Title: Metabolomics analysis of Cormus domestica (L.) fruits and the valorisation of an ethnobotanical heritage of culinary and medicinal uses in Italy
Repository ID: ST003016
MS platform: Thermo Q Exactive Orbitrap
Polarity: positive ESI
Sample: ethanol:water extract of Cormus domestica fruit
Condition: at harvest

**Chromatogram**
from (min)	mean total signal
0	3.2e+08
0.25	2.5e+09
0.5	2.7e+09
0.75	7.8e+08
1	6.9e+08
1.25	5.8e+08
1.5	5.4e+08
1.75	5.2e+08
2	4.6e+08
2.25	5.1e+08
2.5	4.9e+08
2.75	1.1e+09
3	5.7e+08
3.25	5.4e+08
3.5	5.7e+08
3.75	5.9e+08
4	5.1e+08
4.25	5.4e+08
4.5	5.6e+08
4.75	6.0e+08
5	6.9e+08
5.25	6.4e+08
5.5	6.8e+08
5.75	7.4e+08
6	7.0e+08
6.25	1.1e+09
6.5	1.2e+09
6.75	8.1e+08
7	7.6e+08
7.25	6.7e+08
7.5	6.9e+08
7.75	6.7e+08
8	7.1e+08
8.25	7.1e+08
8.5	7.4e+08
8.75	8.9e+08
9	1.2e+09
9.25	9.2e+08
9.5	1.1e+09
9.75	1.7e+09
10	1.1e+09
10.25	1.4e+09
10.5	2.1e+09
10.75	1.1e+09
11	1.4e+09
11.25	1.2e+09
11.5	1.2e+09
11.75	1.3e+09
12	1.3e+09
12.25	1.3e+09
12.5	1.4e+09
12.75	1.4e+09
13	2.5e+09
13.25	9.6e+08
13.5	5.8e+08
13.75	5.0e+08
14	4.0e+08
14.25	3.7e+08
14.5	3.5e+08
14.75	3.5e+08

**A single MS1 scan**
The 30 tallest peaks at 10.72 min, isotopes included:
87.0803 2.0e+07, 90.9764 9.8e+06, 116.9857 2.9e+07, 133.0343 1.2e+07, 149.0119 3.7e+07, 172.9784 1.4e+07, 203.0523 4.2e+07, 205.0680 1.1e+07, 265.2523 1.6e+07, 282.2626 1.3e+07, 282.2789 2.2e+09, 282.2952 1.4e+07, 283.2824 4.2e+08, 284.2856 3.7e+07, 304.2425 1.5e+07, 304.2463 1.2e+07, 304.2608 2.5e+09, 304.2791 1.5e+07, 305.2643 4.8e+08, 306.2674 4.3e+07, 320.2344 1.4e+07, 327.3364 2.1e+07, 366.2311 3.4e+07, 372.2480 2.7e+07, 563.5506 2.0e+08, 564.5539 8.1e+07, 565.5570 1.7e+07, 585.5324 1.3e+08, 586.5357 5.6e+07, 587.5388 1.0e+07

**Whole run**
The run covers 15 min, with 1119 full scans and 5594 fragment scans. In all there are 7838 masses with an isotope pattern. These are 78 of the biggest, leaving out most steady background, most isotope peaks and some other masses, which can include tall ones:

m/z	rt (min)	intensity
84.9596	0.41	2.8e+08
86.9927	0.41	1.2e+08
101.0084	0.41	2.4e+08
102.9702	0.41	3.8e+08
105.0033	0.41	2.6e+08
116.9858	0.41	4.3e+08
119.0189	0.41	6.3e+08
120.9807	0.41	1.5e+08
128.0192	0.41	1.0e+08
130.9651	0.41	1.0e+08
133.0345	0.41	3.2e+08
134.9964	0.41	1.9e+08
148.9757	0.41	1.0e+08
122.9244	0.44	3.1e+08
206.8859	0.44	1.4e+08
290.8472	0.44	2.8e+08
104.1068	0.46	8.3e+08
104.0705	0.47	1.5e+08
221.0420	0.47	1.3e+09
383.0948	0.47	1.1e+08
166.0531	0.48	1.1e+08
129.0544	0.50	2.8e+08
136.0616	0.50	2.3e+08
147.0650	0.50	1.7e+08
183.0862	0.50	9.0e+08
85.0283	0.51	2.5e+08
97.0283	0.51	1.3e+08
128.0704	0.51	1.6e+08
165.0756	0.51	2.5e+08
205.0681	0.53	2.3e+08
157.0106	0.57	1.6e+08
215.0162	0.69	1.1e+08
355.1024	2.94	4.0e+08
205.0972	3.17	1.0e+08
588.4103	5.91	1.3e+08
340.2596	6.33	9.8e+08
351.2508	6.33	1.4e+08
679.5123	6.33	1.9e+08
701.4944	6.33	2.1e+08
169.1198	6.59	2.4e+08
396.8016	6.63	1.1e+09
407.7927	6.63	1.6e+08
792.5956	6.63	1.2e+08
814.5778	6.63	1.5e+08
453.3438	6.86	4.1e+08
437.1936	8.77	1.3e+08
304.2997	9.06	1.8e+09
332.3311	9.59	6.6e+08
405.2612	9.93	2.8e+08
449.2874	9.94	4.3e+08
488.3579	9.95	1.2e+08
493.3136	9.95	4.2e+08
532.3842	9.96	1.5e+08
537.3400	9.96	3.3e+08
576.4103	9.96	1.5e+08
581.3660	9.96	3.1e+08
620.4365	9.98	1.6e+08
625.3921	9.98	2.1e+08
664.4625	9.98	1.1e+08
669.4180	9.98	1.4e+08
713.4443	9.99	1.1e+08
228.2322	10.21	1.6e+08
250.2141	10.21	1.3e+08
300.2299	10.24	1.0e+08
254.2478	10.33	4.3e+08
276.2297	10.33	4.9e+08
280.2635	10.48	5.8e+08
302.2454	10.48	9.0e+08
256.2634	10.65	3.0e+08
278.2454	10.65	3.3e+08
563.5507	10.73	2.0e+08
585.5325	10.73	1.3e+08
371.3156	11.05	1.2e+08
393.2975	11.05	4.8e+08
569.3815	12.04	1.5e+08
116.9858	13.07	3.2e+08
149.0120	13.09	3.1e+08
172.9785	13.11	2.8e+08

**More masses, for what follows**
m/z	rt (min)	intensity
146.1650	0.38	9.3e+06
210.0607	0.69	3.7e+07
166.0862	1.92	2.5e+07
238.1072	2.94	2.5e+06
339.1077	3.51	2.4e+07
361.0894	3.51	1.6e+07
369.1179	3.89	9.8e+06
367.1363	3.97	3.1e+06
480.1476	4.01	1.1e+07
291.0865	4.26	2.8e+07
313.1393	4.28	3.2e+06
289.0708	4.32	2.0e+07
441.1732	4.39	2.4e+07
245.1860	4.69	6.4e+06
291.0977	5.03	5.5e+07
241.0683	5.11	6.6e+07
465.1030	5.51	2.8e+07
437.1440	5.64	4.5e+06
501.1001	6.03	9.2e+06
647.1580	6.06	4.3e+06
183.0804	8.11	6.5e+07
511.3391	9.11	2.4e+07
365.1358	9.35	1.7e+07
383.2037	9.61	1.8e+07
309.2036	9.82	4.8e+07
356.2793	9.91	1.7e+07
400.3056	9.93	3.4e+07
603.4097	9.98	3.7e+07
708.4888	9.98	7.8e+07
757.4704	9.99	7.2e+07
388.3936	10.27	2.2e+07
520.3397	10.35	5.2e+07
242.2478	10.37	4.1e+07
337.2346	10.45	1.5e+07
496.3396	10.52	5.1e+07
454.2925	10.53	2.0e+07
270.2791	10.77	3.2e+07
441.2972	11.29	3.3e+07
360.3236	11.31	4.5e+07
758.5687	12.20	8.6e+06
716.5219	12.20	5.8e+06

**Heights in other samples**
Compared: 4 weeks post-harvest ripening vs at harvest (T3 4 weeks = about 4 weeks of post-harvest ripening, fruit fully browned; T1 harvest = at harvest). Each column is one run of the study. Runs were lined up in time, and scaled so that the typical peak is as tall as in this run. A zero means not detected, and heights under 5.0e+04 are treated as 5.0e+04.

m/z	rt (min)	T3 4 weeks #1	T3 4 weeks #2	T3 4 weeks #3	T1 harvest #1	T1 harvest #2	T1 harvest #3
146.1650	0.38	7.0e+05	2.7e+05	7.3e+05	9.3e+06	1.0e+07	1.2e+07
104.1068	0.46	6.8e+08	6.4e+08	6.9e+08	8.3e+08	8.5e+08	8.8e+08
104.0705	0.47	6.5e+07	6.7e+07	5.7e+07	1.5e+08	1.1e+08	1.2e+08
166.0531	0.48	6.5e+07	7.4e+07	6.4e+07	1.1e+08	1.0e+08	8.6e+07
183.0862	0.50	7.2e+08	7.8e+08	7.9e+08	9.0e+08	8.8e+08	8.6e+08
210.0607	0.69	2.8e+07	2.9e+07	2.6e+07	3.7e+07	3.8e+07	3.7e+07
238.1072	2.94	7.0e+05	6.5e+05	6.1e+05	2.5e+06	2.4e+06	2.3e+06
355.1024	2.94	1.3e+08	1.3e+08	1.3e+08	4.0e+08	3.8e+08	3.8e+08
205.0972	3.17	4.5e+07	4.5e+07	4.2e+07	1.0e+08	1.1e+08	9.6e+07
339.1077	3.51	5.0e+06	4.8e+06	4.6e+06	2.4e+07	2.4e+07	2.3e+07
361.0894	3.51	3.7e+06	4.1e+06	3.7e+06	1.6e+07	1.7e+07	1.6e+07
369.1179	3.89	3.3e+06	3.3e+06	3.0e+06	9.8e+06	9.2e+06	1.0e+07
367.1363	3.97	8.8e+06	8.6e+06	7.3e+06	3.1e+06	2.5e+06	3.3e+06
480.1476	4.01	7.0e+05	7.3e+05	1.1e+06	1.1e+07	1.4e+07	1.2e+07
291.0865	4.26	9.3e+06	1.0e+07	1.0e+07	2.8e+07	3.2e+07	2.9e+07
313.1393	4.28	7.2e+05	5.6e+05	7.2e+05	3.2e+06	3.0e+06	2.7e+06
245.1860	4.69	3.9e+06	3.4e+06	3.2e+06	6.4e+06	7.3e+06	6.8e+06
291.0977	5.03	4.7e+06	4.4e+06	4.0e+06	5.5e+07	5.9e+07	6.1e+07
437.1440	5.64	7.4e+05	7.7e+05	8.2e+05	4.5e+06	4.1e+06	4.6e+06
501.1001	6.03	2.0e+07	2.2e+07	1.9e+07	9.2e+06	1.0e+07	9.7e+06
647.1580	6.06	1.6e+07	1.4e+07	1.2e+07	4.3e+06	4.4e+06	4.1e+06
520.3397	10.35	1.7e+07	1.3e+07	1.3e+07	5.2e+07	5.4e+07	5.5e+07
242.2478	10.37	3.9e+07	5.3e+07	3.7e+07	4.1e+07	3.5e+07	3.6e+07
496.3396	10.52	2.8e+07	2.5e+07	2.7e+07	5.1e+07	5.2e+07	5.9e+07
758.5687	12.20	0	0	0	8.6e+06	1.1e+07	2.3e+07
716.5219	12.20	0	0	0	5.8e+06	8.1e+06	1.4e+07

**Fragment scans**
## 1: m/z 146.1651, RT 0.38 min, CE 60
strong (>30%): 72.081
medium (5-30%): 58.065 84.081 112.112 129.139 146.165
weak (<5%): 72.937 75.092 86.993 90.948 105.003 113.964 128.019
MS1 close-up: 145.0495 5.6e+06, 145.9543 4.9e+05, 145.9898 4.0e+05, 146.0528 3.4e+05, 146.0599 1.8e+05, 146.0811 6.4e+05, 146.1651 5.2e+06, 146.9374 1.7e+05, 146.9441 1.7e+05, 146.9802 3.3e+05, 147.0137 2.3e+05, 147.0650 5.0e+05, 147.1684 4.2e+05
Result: Putatively spermidine (C7H19N3, [M+H]+): NCCCCNCCCN. Compound class: Organonitrogen compounds.
Peaks:
  m/z 146.165 C7H20N3+ (precursor)
  m/z 129.139 C7H17N2+ (NH3 lost)
  m/z 75.092 C3H11N2+ (C4H9N lost)
  m/z 72.081 C4H10N+ (piece *CCCCN)
  m/z 58.065 C3H8N+ (C4H12N2 lost)

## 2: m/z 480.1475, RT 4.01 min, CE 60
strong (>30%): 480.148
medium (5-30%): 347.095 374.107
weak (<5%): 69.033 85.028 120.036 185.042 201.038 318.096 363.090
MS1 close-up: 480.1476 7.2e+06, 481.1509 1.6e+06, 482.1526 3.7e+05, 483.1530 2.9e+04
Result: amygdalin, N#CC(OC1OC(COC2OC(CO)C(O)C(O)C2O)C(O)C(O)C1O)c1ccccc1 or a close isomer (C20H27NO11, [M+Na]+). Class: Organooxygen compounds.
Peaks:
  m/z 480.148 C20H27NNaO11+ (precursor)
  m/z 374.107 C13H21NNaO10+
  m/z 363.090 C12H20NaO11+
  m/z 347.095 C12H20NaO10+
  m/z 318.096 C14H17NNaO6+
  m/z 201.038 C6H10NaO6+
  m/z 85.028 C4H5O2+
Possible structures for C20H27NO11 [M+Na]+ (probability):
  amygdalin, N#CC(OC1OC(COC2OC(CO)C(O)C(O)C2O)C(O)C(O)C1O)c1ccccc1: 38%
  Eucalyptosin A, N#CC(OC1OC(CO)C(O)C(O)C1OC1OC(CO)C(O)C(O)C1O)c1ccccc1: 10%
  N#CC(OC1OC(CO)C(OC2OC(CO)C(O)C(O)C2O)C(O)C1O)c1ccccc1: 4%
  something else: 48%

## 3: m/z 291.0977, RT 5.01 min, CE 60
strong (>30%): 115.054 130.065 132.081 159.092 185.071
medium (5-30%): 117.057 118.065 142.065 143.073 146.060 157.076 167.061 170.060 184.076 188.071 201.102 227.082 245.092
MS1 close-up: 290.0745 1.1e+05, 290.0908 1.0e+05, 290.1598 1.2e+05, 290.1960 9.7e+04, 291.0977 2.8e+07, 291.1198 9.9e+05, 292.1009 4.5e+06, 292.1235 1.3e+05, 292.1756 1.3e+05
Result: [M+H]+ of C14H14N2O5; best candidate, uncertain: Malonyltryptophan, O=C(O)CC(=O)NC(Cc1c[nH]c2ccccc12)C(=O)O. Class: Carboxylic acids and derivatives.
Peaks:
  m/z 245.092 C13H13N2O3+ (CH2O2 lost)
  m/z 227.082 C13H11N2O2+ (CH2O2 + H2O lost)
  m/z 201.102 C12H13N2O+ (C2H2O4 lost)
  m/z 188.071 C11H10NO2+
  m/z 185.071 C11H9N2O+
  m/z 184.076 C12H10NO+
  m/z 170.060 C11H8NO+
  m/z 167.061 C11H7N2+
  m/z 159.092 C10H11N2+
  m/z 157.076 C10H9N2+
  m/z 146.060 C9H8NO+
  m/z 142.065 C10H8N+
  m/z 132.081 C9H10N+
  m/z 130.065 C9H8N+
  m/z 118.065 C8H8N+
  m/z 117.057 C8H7N+•
  m/z 115.054 C9H7+
Possible structures for C14H14N2O5 [M+H]+ (probability):
  Malonyltryptophan, O=C(O)CC(=O)NC(Cc1c[nH]c2ccccc12)C(=O)O: 66%
  something else: 34%

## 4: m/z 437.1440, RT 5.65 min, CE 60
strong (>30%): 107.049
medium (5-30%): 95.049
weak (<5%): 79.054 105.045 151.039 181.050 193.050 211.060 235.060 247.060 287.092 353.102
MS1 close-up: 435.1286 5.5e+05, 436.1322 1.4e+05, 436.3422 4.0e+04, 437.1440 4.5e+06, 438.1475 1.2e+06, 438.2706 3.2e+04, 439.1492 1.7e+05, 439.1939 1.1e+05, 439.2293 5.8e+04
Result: [M+H]+ of C21H24O10; a weak lead is Nothofagin, O=C(CCc1ccc(O)cc1)c1c(O)cc(O)c(C2OC(CO)C(O)C(O)C2O)c1O or something close to it. Class: Linear 1,3-diarylpropanoids.
Peaks:
  m/z 353.102 C20H17O6+
  m/z 235.060 C12H11O5+
  m/z 107.049 C7H7O+
  m/z 95.049 C6H7O+
Possible structures for C21H24O10 [M+H]+ (probability):
  Nothofagin, O=C(CCc1ccc(O)cc1)c1c(O)cc(O)c(C2OC(CO)C(O)C(O)C2O)c1O: 20%
  something else: 80%

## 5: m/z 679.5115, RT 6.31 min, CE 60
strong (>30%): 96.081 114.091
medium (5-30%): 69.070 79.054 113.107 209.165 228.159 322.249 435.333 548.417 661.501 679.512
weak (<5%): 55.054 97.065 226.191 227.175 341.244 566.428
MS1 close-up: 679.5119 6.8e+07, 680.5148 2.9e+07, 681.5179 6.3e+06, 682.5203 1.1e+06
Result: Likely O=C1CCCCCNC(=O)CCCCCNC(=O)CCCCCNC(=O)CCCCCNC(=O)CCCCCNC(=O)CCCCCN1 (C36H66N6O6, [M+H]+). Class: Lactams.
Peaks:
  m/z 679.512 C36H67N6O6+ (precursor)
  m/z 661.501 C36H65N6O5+ (H2O lost)
  m/z 548.417 C30H54N5O4+
  m/z 435.333 C24H43N4O3+
  m/z 322.249 C18H32N3O2+
  m/z 228.159 C12H22NO3+
  m/z 209.165 C12H21N2O+
  m/z 114.091 C6H12NO+
  m/z 113.107 C6H13N2+
  m/z 96.081 C6H10N+
  m/z 79.054 C6H7+
  m/z 69.070 C5H9+
Possible structures for C36H66N6O6 [M+H]+ (probability):
  O=C1CCCCCNC(=O)CCCCCNC(=O)CCCCCNC(=O)CCCCCNC(=O)CCCCCNC(=O)CCCCCN1: 73%
  something else: 27%

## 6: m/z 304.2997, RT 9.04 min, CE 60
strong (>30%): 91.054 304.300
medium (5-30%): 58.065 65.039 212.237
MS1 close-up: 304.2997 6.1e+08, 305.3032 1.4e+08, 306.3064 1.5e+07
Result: Benzododecinium, CCCCCCCCCCCC[N+](C)(C)Cc1ccccc1 or a close isomer (C21H38N, [M]+). Class: Benzene and substituted derivatives.
Peaks:
  m/z 304.300 C21H38N+ (precursor)
  m/z 212.237 C14H30N+ (C7H8 lost)
  m/z 91.054 C7H7+
  m/z 65.039 C5H5+
  m/z 58.065 C3H8N+

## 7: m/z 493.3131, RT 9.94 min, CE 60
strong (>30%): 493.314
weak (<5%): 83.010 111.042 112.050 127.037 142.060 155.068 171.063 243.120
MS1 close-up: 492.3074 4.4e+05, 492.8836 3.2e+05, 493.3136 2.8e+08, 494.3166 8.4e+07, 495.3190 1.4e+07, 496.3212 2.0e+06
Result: [M+Na]+ of C26H46O7; best candidate, uncertain: CC(C)(C)CC(C)(C)c1ccc(OCCOCCOCCOCCOCCOCCO)cc1.
Peaks:
  m/z 493.314 C26H46NaO7+ (precursor)
  m/z 243.120 C10H20NaO5+
  m/z 171.063 C6H12NaO4+
  m/z 155.068 C6H12NaO3+
  m/z 127.037 C4H8NaO3+
  m/z 111.042 C4H8NaO2+
  m/z 83.010 C2H4NaO2+
Possible structures for C26H46O7 [M+Na]+ (probability):
  CC(C)(C)CC(C)(C)c1ccc(OCCOCCOCCOCCOCCOCCO)cc1: 68%
  something else: 32%

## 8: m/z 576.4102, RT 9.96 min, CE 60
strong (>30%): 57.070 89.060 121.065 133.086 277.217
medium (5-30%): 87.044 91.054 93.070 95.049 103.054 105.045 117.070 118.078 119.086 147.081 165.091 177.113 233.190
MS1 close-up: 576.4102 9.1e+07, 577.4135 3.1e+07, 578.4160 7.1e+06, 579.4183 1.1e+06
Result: [M+NH4]+ of C30H54O9; best candidate, uncertain: Anapoe-X-114, CC(C)(C)CC(C)(C)c1ccc(OCCOCCOCCOCCOCCOCCOCCOCCO)cc1.
Peaks:
  m/z 277.217 C18H29O2+
  m/z 233.190 C16H25O+
  m/z 177.113 C8H17O4+
  m/z 165.091 C10H13O2+
  m/z 147.081 C10H11O+
  m/z 133.086 C6H13O3+
  m/z 121.065 C8H9O+
  m/z 119.086 C9H11+
  m/z 118.078 C9H10+•
  m/z 117.070 C9H9+
  m/z 103.054 C8H7+
  m/z 95.049 C6H7O+
  m/z 93.070 C7H9+
  m/z 91.054 C7H7+
  m/z 89.060 C4H9O2+
  m/z 87.044 C4H7O2+
  m/z 57.070 C4H9+
Possible structures for C30H54O9 [M+NH4]+ (probability):
  Anapoe-X-114, CC(C)(C)CC(C)(C)c1ccc(OCCOCCOCCOCCOCCOCCOCCOCCO)cc1: 50%
  CCCCCCCCc1ccc(OCCOCCOCCOCCOCCOCCOCCOCCO)cc1: 11%
  something else: 39%

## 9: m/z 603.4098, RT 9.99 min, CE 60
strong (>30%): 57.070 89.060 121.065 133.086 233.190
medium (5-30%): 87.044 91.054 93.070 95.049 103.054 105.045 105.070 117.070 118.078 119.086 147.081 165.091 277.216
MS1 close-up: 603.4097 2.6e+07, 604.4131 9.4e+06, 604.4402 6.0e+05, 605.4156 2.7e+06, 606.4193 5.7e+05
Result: [M+H]+ of C32H58O10; best candidate, uncertain: Igepal CA, CC(C)(C)CC(C)(C)c1ccc(OCCOCCOCCOCCOCCOCCOCCOCCOCCO)cc1. Class: Benzene and substituted derivatives.
Peaks:
  m/z 277.216 C18H29O2+
  m/z 233.190 C16H25O+
  m/z 165.091 C10H13O2+
  m/z 147.081 C10H11O+
  m/z 133.086 C6H13O3+
  m/z 121.065 C8H9O+
  m/z 119.086 C9H11+
  m/z 118.078 C9H10+•
  m/z 117.070 C9H9+
  m/z 105.070 C8H9+
  m/z 103.054 C8H7+
  m/z 95.049 C6H7O+
  m/z 93.070 C7H9+
  m/z 91.054 C7H7+
  m/z 89.060 C4H9O2+
  m/z 87.044 C4H7O2+
  m/z 57.070 C4H9+
Possible structures for C32H58O10 [M+H]+ (probability):
  Igepal CA, CC(C)(C)CC(C)(C)c1ccc(OCCOCCOCCOCCOCCOCCOCCOCCOCCO)cc1: 55%
  something else: 45%

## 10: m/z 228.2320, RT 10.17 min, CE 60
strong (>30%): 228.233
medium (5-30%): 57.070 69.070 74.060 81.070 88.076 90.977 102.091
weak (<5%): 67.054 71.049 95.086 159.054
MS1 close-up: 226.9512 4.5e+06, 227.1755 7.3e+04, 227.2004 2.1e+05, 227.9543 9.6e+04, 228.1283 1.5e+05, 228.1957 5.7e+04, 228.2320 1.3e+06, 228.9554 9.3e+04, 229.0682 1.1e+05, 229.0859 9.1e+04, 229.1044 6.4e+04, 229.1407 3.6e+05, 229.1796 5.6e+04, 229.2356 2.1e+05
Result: [M+H]+ of C14H29NO; probably Tetradecanamide, CCCCCCCCCCCCCC(N)=O or a near isomer. Class: Fatty Acyls.
Peaks:
  m/z 228.233 C14H30NO+ (precursor)
  m/z 102.091 C5H12NO+
  m/z 95.086 C7H11+
  m/z 88.076 C4H10NO+
  m/z 81.070 C6H9+
  m/z 74.060 C3H8NO+
  m/z 71.049 C4H7O+
  m/z 69.070 C5H9+
  m/z 67.054 C5H7+
  m/z 57.070 C4H9+

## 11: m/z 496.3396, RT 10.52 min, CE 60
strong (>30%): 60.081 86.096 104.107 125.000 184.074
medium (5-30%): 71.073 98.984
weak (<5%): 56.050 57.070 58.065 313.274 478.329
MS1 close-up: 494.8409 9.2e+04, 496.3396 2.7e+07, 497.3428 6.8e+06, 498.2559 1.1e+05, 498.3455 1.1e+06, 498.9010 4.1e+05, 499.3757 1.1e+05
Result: Fragments are those of a lysophosphatidylcholine. Mass fits LPC 16:0, C24H50NO7P, as [M+H]+. The spectrum gives chain length, not branching or attachment site.
Peaks:
  m/z 184.074 C5H15NO4P+
  m/z 125.000 C2H6O4P+
  m/z 104.107 C5H14NO+
  m/z 98.984 H4O4P+
  m/z 86.096 C5H12N+
  m/z 60.081 C3H10N+
  m/z 57.070 C4H9+

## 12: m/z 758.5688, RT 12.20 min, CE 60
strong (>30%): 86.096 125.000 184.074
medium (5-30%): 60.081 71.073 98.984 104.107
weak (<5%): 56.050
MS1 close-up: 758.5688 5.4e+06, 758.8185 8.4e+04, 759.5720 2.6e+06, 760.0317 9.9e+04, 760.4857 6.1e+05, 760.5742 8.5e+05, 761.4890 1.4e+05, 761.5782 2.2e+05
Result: [M+H]+ of PC 34:2, C42H80NO8P (rule-based lipid annotation).
Peaks:
  m/z 184.074 C5H15NO4P+
  m/z 125.000 C2H6O4P+
  m/z 104.107 C5H14NO+
  m/z 98.984 H4O4P+
  m/z 86.096 C5H12N+
  m/z 60.081 C3H10N+

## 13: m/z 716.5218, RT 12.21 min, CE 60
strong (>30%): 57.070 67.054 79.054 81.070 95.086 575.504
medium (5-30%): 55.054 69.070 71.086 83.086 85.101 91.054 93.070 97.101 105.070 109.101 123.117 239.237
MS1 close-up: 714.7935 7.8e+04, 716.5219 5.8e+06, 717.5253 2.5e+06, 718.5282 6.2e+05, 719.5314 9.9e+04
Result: [M+H]+ of PE 34:2, C39H74NO8P (rule-based lipid annotation). Only the total of carbons and double bonds is known.
Peaks:
  m/z 575.504 C37H67O4+
  m/z 239.237 C16H31O+
  m/z 123.117 C9H15+
  m/z 109.101 C8H13+
  m/z 105.070 C8H9+
  m/z 97.101 C7H13+
  m/z 95.086 C7H11+
  m/z 93.070 C7H9+
  m/z 91.054 C7H7+
  m/z 85.101 C6H13+
  m/z 83.086 C6H11+
  m/z 81.070 C6H9+
  m/z 79.054 C6H7+
  m/z 71.086 C5H11+
  m/z 69.070 C5H9+
  m/z 67.054 C5H7+
  m/z 57.070 C4H9+
  m/z 55.054 C4H7+

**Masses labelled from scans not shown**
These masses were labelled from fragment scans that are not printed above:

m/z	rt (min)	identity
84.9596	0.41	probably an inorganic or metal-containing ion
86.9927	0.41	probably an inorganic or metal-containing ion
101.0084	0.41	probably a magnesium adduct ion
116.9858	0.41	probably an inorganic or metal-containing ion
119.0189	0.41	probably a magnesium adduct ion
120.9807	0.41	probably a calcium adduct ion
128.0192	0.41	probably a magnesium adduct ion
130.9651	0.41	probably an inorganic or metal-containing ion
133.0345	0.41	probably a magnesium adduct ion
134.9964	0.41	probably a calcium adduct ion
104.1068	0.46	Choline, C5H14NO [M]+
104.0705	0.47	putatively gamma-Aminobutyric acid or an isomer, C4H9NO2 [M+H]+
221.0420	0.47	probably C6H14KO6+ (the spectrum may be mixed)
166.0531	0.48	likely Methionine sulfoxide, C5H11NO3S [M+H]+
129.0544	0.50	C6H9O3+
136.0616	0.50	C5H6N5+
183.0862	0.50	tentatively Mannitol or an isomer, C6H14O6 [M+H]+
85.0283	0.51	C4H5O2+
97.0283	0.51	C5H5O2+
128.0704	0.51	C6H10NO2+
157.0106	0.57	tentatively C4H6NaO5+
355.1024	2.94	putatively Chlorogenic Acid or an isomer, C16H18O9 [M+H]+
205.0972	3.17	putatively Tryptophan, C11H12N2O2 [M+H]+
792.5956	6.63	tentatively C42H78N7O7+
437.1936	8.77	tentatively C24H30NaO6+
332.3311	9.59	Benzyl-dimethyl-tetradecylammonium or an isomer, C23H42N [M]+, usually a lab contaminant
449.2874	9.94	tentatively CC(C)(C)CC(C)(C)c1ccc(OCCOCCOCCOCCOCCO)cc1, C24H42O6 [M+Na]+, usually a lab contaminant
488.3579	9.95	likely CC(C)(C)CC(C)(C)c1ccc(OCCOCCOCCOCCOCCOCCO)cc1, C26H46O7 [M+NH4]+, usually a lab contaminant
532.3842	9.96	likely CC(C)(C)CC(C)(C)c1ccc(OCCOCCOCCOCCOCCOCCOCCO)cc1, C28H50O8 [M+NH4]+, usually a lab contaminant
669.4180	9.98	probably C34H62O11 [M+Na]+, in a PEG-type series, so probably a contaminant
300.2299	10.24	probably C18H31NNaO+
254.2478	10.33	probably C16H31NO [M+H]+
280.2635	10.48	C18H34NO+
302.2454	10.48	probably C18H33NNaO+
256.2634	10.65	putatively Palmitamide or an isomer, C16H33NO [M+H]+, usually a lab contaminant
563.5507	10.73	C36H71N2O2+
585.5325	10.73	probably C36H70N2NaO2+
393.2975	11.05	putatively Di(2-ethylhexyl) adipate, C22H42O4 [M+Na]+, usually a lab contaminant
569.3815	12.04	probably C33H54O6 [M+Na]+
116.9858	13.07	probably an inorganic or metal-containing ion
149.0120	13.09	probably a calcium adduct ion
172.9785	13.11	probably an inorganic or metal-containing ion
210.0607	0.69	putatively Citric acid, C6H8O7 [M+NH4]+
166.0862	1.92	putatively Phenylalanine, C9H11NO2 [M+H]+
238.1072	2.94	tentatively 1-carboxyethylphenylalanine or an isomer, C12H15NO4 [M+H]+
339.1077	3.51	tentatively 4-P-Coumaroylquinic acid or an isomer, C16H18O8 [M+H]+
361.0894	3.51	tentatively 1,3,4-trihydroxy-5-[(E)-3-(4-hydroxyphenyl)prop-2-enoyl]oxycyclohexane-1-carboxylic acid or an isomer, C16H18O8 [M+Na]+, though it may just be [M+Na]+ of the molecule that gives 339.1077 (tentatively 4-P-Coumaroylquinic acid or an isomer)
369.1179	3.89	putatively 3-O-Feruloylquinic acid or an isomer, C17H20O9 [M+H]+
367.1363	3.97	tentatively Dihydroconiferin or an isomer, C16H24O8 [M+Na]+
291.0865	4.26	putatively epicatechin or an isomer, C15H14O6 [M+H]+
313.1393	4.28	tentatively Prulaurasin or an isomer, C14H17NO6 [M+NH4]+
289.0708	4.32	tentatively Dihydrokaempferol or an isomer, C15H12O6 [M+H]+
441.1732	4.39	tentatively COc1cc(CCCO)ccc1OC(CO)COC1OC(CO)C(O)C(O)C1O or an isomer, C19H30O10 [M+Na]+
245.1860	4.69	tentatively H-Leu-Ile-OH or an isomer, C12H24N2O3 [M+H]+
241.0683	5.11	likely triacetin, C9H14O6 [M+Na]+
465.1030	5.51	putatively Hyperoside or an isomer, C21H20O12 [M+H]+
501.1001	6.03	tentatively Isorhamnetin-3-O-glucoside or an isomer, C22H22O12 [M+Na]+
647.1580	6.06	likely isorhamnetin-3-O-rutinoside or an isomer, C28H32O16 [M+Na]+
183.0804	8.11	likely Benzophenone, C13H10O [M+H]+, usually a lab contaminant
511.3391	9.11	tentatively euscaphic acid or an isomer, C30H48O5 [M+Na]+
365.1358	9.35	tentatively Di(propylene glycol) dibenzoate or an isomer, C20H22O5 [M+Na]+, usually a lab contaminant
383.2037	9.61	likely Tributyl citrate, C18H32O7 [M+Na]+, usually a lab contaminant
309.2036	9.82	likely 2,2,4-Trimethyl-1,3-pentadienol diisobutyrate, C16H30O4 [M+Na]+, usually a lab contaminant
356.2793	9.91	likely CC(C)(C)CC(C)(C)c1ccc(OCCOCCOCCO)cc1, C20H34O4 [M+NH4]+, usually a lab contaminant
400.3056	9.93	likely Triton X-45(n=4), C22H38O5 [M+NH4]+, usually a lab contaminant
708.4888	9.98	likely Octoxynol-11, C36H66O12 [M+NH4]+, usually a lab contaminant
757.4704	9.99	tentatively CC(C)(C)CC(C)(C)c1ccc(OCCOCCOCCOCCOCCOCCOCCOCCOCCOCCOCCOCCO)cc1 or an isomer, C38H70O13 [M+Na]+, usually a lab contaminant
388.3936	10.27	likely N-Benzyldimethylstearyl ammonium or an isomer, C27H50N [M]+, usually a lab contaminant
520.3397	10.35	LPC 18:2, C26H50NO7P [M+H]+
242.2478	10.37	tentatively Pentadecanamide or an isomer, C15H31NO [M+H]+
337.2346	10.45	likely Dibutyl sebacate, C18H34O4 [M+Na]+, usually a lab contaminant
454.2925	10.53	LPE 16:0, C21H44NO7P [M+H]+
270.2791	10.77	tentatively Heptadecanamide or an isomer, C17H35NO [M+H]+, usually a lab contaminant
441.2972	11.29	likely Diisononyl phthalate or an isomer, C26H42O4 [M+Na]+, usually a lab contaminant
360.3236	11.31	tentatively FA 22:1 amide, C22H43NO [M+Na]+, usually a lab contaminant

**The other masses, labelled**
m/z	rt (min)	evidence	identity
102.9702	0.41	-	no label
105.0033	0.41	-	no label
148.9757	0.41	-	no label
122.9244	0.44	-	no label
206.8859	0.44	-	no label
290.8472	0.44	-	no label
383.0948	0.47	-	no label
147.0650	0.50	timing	probably [M+H-2H2O]+ of the molecule that gives 183.0862 (tentatively Mannitol or an isomer)
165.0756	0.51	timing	probably [M+H-H2O]+ of the molecule that gives 183.0862 (tentatively Mannitol or an isomer)
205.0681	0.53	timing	probably [M+Na]+ of the molecule that gives 183.0862 (tentatively Mannitol or an isomer)
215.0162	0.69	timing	probably [M+Na]+ of the molecule that gives 210.0607 (putatively Citric acid)
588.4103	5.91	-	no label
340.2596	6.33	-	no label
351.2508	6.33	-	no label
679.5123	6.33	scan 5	likely O=C1CCCCCNC(=O)CCCCCNC(=O)CCCCCNC(=O)CCCCCNC(=O)CCCCCNC(=O)CCCCCN1, C36H66N6O6 [M+H]+, usually a lab contaminant
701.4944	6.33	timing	probably [M+Na]+ of the molecule that gives 679.5123 (C36H66N6O6), usually a lab contaminant
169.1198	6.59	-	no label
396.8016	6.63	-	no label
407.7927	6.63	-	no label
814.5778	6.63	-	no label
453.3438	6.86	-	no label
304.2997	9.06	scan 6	Benzododecinium or an isomer, C21H38N [M]+, usually a lab contaminant
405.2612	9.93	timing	probably [M+Na]+ of the molecule that gives 400.3056 (likely Triton X-45(n=4)), usually a lab contaminant
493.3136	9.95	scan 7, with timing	probably [M+Na]+ of the molecule that gives 488.3579 (C26H46O7), usually a lab contaminant
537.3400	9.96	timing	probably [M+Na]+ of the molecule that gives 532.3842 (C28H50O8), usually a lab contaminant
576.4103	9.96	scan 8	tentatively Anapoe-X-114, C30H54O9 [M+NH4]+, usually a lab contaminant
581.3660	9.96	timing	probably [M+Na]+ of the molecule that gives 576.4103 (tentatively Anapoe-X-114), usually a lab contaminant
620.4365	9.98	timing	probably [M+NH4]+ of the molecule that gives 603.4097 (tentatively Igepal CA), usually a lab contaminant
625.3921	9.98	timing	probably [M+Na]+ of the molecule that gives 603.4097 (tentatively Igepal CA), usually a lab contaminant
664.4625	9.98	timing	probably [M+NH4]+ of the molecule that gives 669.4180 (C34H62O11), in a PEG-type series, so probably a contaminant
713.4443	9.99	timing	probably [M+Na]+ of the molecule that gives 708.4888 (likely Octoxynol-11), usually a lab contaminant
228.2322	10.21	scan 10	likely Tetradecanamide or an isomer, C14H29NO [M+H]+, usually a lab contaminant
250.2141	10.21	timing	probably [M+Na]+ of the molecule that gives 228.2322 (likely Tetradecanamide or an isomer), usually a lab contaminant
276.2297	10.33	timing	probably [M+Na]+ of the molecule that gives 254.2478 (C16H31NO)
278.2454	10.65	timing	probably [M+Na]+ of the molecule that gives 256.2634 (putatively Palmitamide or an isomer), usually a lab contaminant
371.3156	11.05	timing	probably [M+H]+ of the molecule that gives 393.2975 (putatively Di(2-ethylhexyl) adipate), usually a lab contaminant
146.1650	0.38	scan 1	putatively spermidine, C7H19N3 [M+H]+
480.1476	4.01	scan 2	amygdalin or an isomer, C20H27NO11 [M+Na]+
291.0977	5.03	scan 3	tentatively Malonyltryptophan, C14H14N2O5 [M+H]+
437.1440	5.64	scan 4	tentatively Nothofagin or an isomer, C21H24O10 [M+H]+
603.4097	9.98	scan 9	tentatively Igepal CA, C32H58O10 [M+H]+, usually a lab contaminant
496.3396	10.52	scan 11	LPC 16:0, C24H50NO7P [M+H]+
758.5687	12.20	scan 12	PC 34:2, C42H80NO8P [M+H]+
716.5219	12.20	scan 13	PE 34:2, C39H74NO8P [M+H]+

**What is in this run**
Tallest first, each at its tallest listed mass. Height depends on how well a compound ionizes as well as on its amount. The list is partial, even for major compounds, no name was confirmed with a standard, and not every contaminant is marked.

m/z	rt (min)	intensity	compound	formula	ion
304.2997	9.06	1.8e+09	Benzododecinium or an isomer, usually a lab contaminant	C21H38N	[M]+
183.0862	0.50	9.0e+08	tentatively Mannitol or an isomer	C6H14O6	[M+H]+
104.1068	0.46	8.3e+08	Choline	C5H14NO	[M]+
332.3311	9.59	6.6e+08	Benzyl-dimethyl-tetradecylammonium or an isomer, usually a lab contaminant	C23H42N	[M]+
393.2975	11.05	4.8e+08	putatively Di(2-ethylhexyl) adipate, usually a lab contaminant	C22H42O4	[M+Na]+
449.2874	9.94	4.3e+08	tentatively CC(C)(C)CC(C)(C)c1ccc(OCCOCCOCCOCCOCCO)cc1, usually a lab contaminant	C24H42O6	[M+Na]+
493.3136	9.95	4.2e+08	likely CC(C)(C)CC(C)(C)c1ccc(OCCOCCOCCOCCOCCOCCO)cc1, usually a lab contaminant	C26H46O7	probably [M+Na]+
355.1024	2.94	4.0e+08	putatively Chlorogenic Acid or an isomer	C16H18O9	[M+H]+
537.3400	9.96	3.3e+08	likely CC(C)(C)CC(C)(C)c1ccc(OCCOCCOCCOCCOCCOCCOCCO)cc1, usually a lab contaminant	C28H50O8	probably [M+Na]+
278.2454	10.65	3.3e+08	putatively Palmitamide or an isomer, usually a lab contaminant	C16H33NO	probably [M+Na]+
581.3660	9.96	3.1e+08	tentatively Anapoe-X-114, usually a lab contaminant	C30H54O9	probably [M+Na]+
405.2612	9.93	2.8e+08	likely Triton X-45(n=4), usually a lab contaminant	C22H38O5	probably [M+Na]+
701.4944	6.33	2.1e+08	likely O=C1CCCCCNC(=O)CCCCCNC(=O)CCCCCNC(=O)CCCCCNC(=O)CCCCCNC(=O)CCCCCN1, usually a lab contaminant	C36H66N6O6	probably [M+Na]+
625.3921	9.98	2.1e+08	tentatively Igepal CA, usually a lab contaminant	C32H58O10	probably [M+Na]+
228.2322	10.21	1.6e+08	likely Tetradecanamide or an isomer, usually a lab contaminant	C14H29NO	[M+H]+
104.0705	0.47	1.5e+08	putatively gamma-Aminobutyric acid or an isomer	C4H9NO2	[M+H]+
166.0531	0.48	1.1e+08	likely Methionine sulfoxide	C5H11NO3S	[M+H]+
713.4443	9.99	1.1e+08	likely Octoxynol-11, usually a lab contaminant	C36H66O12	probably [M+Na]+
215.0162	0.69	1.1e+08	putatively Citric acid	C6H8O7	probably [M+Na]+
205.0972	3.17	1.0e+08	putatively Tryptophan	C11H12N2O2	[M+H]+
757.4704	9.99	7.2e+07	tentatively CC(C)(C)CC(C)(C)c1ccc(OCCOCCOCCOCCOCCOCCOCCOCCOCCOCCOCCOCCO)cc1 or an isomer, usually a lab contaminant	C38H70O13	[M+Na]+
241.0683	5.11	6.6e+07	likely triacetin	C9H14O6	[M+Na]+
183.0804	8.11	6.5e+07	likely Benzophenone, usually a lab contaminant	C13H10O	[M+H]+
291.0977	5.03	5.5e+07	tentatively Malonyltryptophan	C14H14N2O5	[M+H]+
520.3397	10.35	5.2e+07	LPC 18:2	C26H50NO7P	[M+H]+
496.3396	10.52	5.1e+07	LPC 16:0	C24H50NO7P	[M+H]+
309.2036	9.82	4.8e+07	likely 2,2,4-Trimethyl-1,3-pentadienol diisobutyrate, usually a lab contaminant	C16H30O4	[M+Na]+
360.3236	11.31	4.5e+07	tentatively FA 22:1 amide, usually a lab contaminant	C22H43NO	[M+Na]+
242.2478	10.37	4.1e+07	tentatively Pentadecanamide or an isomer	C15H31NO	[M+H]+
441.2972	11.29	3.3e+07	likely Diisononyl phthalate or an isomer, usually a lab contaminant	C26H42O4	[M+Na]+
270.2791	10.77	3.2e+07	tentatively Heptadecanamide or an isomer, usually a lab contaminant	C17H35NO	[M+H]+
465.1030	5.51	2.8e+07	putatively Hyperoside or an isomer	C21H20O12	[M+H]+
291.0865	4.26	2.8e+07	putatively epicatechin or an isomer	C15H14O6	[M+H]+
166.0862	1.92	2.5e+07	putatively Phenylalanine	C9H11NO2	[M+H]+
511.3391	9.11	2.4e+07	tentatively euscaphic acid or an isomer	C30H48O5	[M+Na]+
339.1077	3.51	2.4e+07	tentatively 4-P-Coumaroylquinic acid or an isomer	C16H18O8	[M+H]+
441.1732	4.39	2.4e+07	tentatively COc1cc(CCCO)ccc1OC(CO)COC1OC(CO)C(O)C(O)C1O or an isomer	C19H30O10	[M+Na]+
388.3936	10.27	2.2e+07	likely N-Benzyldimethylstearyl ammonium or an isomer, usually a lab contaminant	C27H50N	[M]+
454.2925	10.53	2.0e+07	LPE 16:0	C21H44NO7P	[M+H]+
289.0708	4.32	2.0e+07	tentatively Dihydrokaempferol or an isomer	C15H12O6	[M+H]+
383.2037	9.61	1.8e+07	likely Tributyl citrate, usually a lab contaminant	C18H32O7	[M+Na]+
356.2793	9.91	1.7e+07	likely CC(C)(C)CC(C)(C)c1ccc(OCCOCCOCCO)cc1, usually a lab contaminant	C20H34O4	[M+NH4]+
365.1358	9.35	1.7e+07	tentatively Di(propylene glycol) dibenzoate or an isomer, usually a lab contaminant	C20H22O5	[M+Na]+
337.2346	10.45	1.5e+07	likely Dibutyl sebacate, usually a lab contaminant	C18H34O4	[M+Na]+

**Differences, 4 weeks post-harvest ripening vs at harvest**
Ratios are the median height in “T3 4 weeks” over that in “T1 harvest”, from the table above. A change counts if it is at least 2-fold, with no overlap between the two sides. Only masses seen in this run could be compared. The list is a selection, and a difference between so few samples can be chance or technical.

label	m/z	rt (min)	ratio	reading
likely isorhamnetin-3-O-rutinoside or an isomer, C28H32O16 [M+Na]+	647.1580	6.06	3.3	more in T3 4 weeks
tentatively Dihydroconiferin or an isomer, C16H24O8 [M+Na]+	367.1363	3.97	2.8	more in T3 4 weeks
tentatively Isorhamnetin-3-O-glucoside or an isomer, C22H22O12 [M+Na]+	501.1001	6.03	2.1	more in T3 4 weeks
tentatively Pentadecanamide or an isomer, C15H31NO [M+H]+	242.2478	10.37	1.1	not clearly different
tentatively Mannitol or an isomer, C6H14O6 [M+H]+	183.0862	0.50	0.89	not clearly different
Choline, C5H14NO [M]+	104.1068	0.46	0.8	not clearly different
putatively Citric acid, C6H8O7 [M+NH4]+	210.0607	0.69	0.76	not clearly different
likely Methionine sulfoxide, C5H11NO3S [M+H]+	166.0531	0.48	0.65	not clearly different
putatively gamma-Aminobutyric acid or an isomer, C4H9NO2 [M+H]+	104.0705	0.47	0.54	not clearly different
LPC 16:0, C24H50NO7P [M+H]+	496.3396	10.52	0.52	not clearly different
tentatively H-Leu-Ile-OH or an isomer, C12H24N2O3 [M+H]+	245.1860	4.69	0.5	less in T3 4 weeks
putatively Tryptophan, C11H12N2O2 [M+H]+	205.0972	3.17	0.45	less in T3 4 weeks
putatively epicatechin or an isomer, C15H14O6 [M+H]+	291.0865	4.26	0.34	less in T3 4 weeks
putatively Chlorogenic Acid or an isomer, C16H18O9 [M+H]+	355.1024	2.94	0.34	less in T3 4 weeks
putatively 3-O-Feruloylquinic acid or an isomer, C17H20O9 [M+H]+	369.1179	3.89	0.34	less in T3 4 weeks
tentatively 1-carboxyethylphenylalanine or an isomer, C12H15NO4 [M+H]+	238.1072	2.94	0.27	less in T3 4 weeks
LPC 18:2, C26H50NO7P [M+H]+	520.3397	10.35	0.24	less in T3 4 weeks
tentatively Prulaurasin or an isomer, C14H17NO6 [M+NH4]+	313.1393	4.28	0.24	less in T3 4 weeks
tentatively 1,3,4-trihydroxy-5-[(E)-3-(4-hydroxyphenyl)prop-2-enoyl]oxycyclohexane-1-carboxylic acid or an isomer, C16H18O8 [M+Na]+, though it may just be [M+Na]+ of the molecule that gives 339.1077 (tentatively 4-P-Coumaroylquinic acid or an isomer)	361.0894	3.51	0.23	less in T3 4 weeks
tentatively 4-P-Coumaroylquinic acid or an isomer, C16H18O8 [M+H]+	339.1077	3.51	0.2	less in T3 4 weeks
tentatively Nothofagin or an isomer, C21H24O10 [M+H]+	437.1440	5.64	0.17	less in T3 4 weeks
tentatively Malonyltryptophan, C14H14N2O5 [M+H]+	291.0977	5.03	0.075	less in T3 4 weeks
putatively spermidine, C7H19N3 [M+H]+	146.1650	0.38	0.07	less in T3 4 weeks
amygdalin or an isomer, C20H27NO11 [M+Na]+	480.1476	4.01	0.061	less in T3 4 weeks
PE 34:2, C39H74NO8P [M+H]+	716.5219	12.20	under 0.0062	less in T3 4 weeks, where it was not detected
PC 34:2, C42H80NO8P [M+H]+	758.5687	12.20	under 0.0045	less in T3 4 weeks, where it was not detected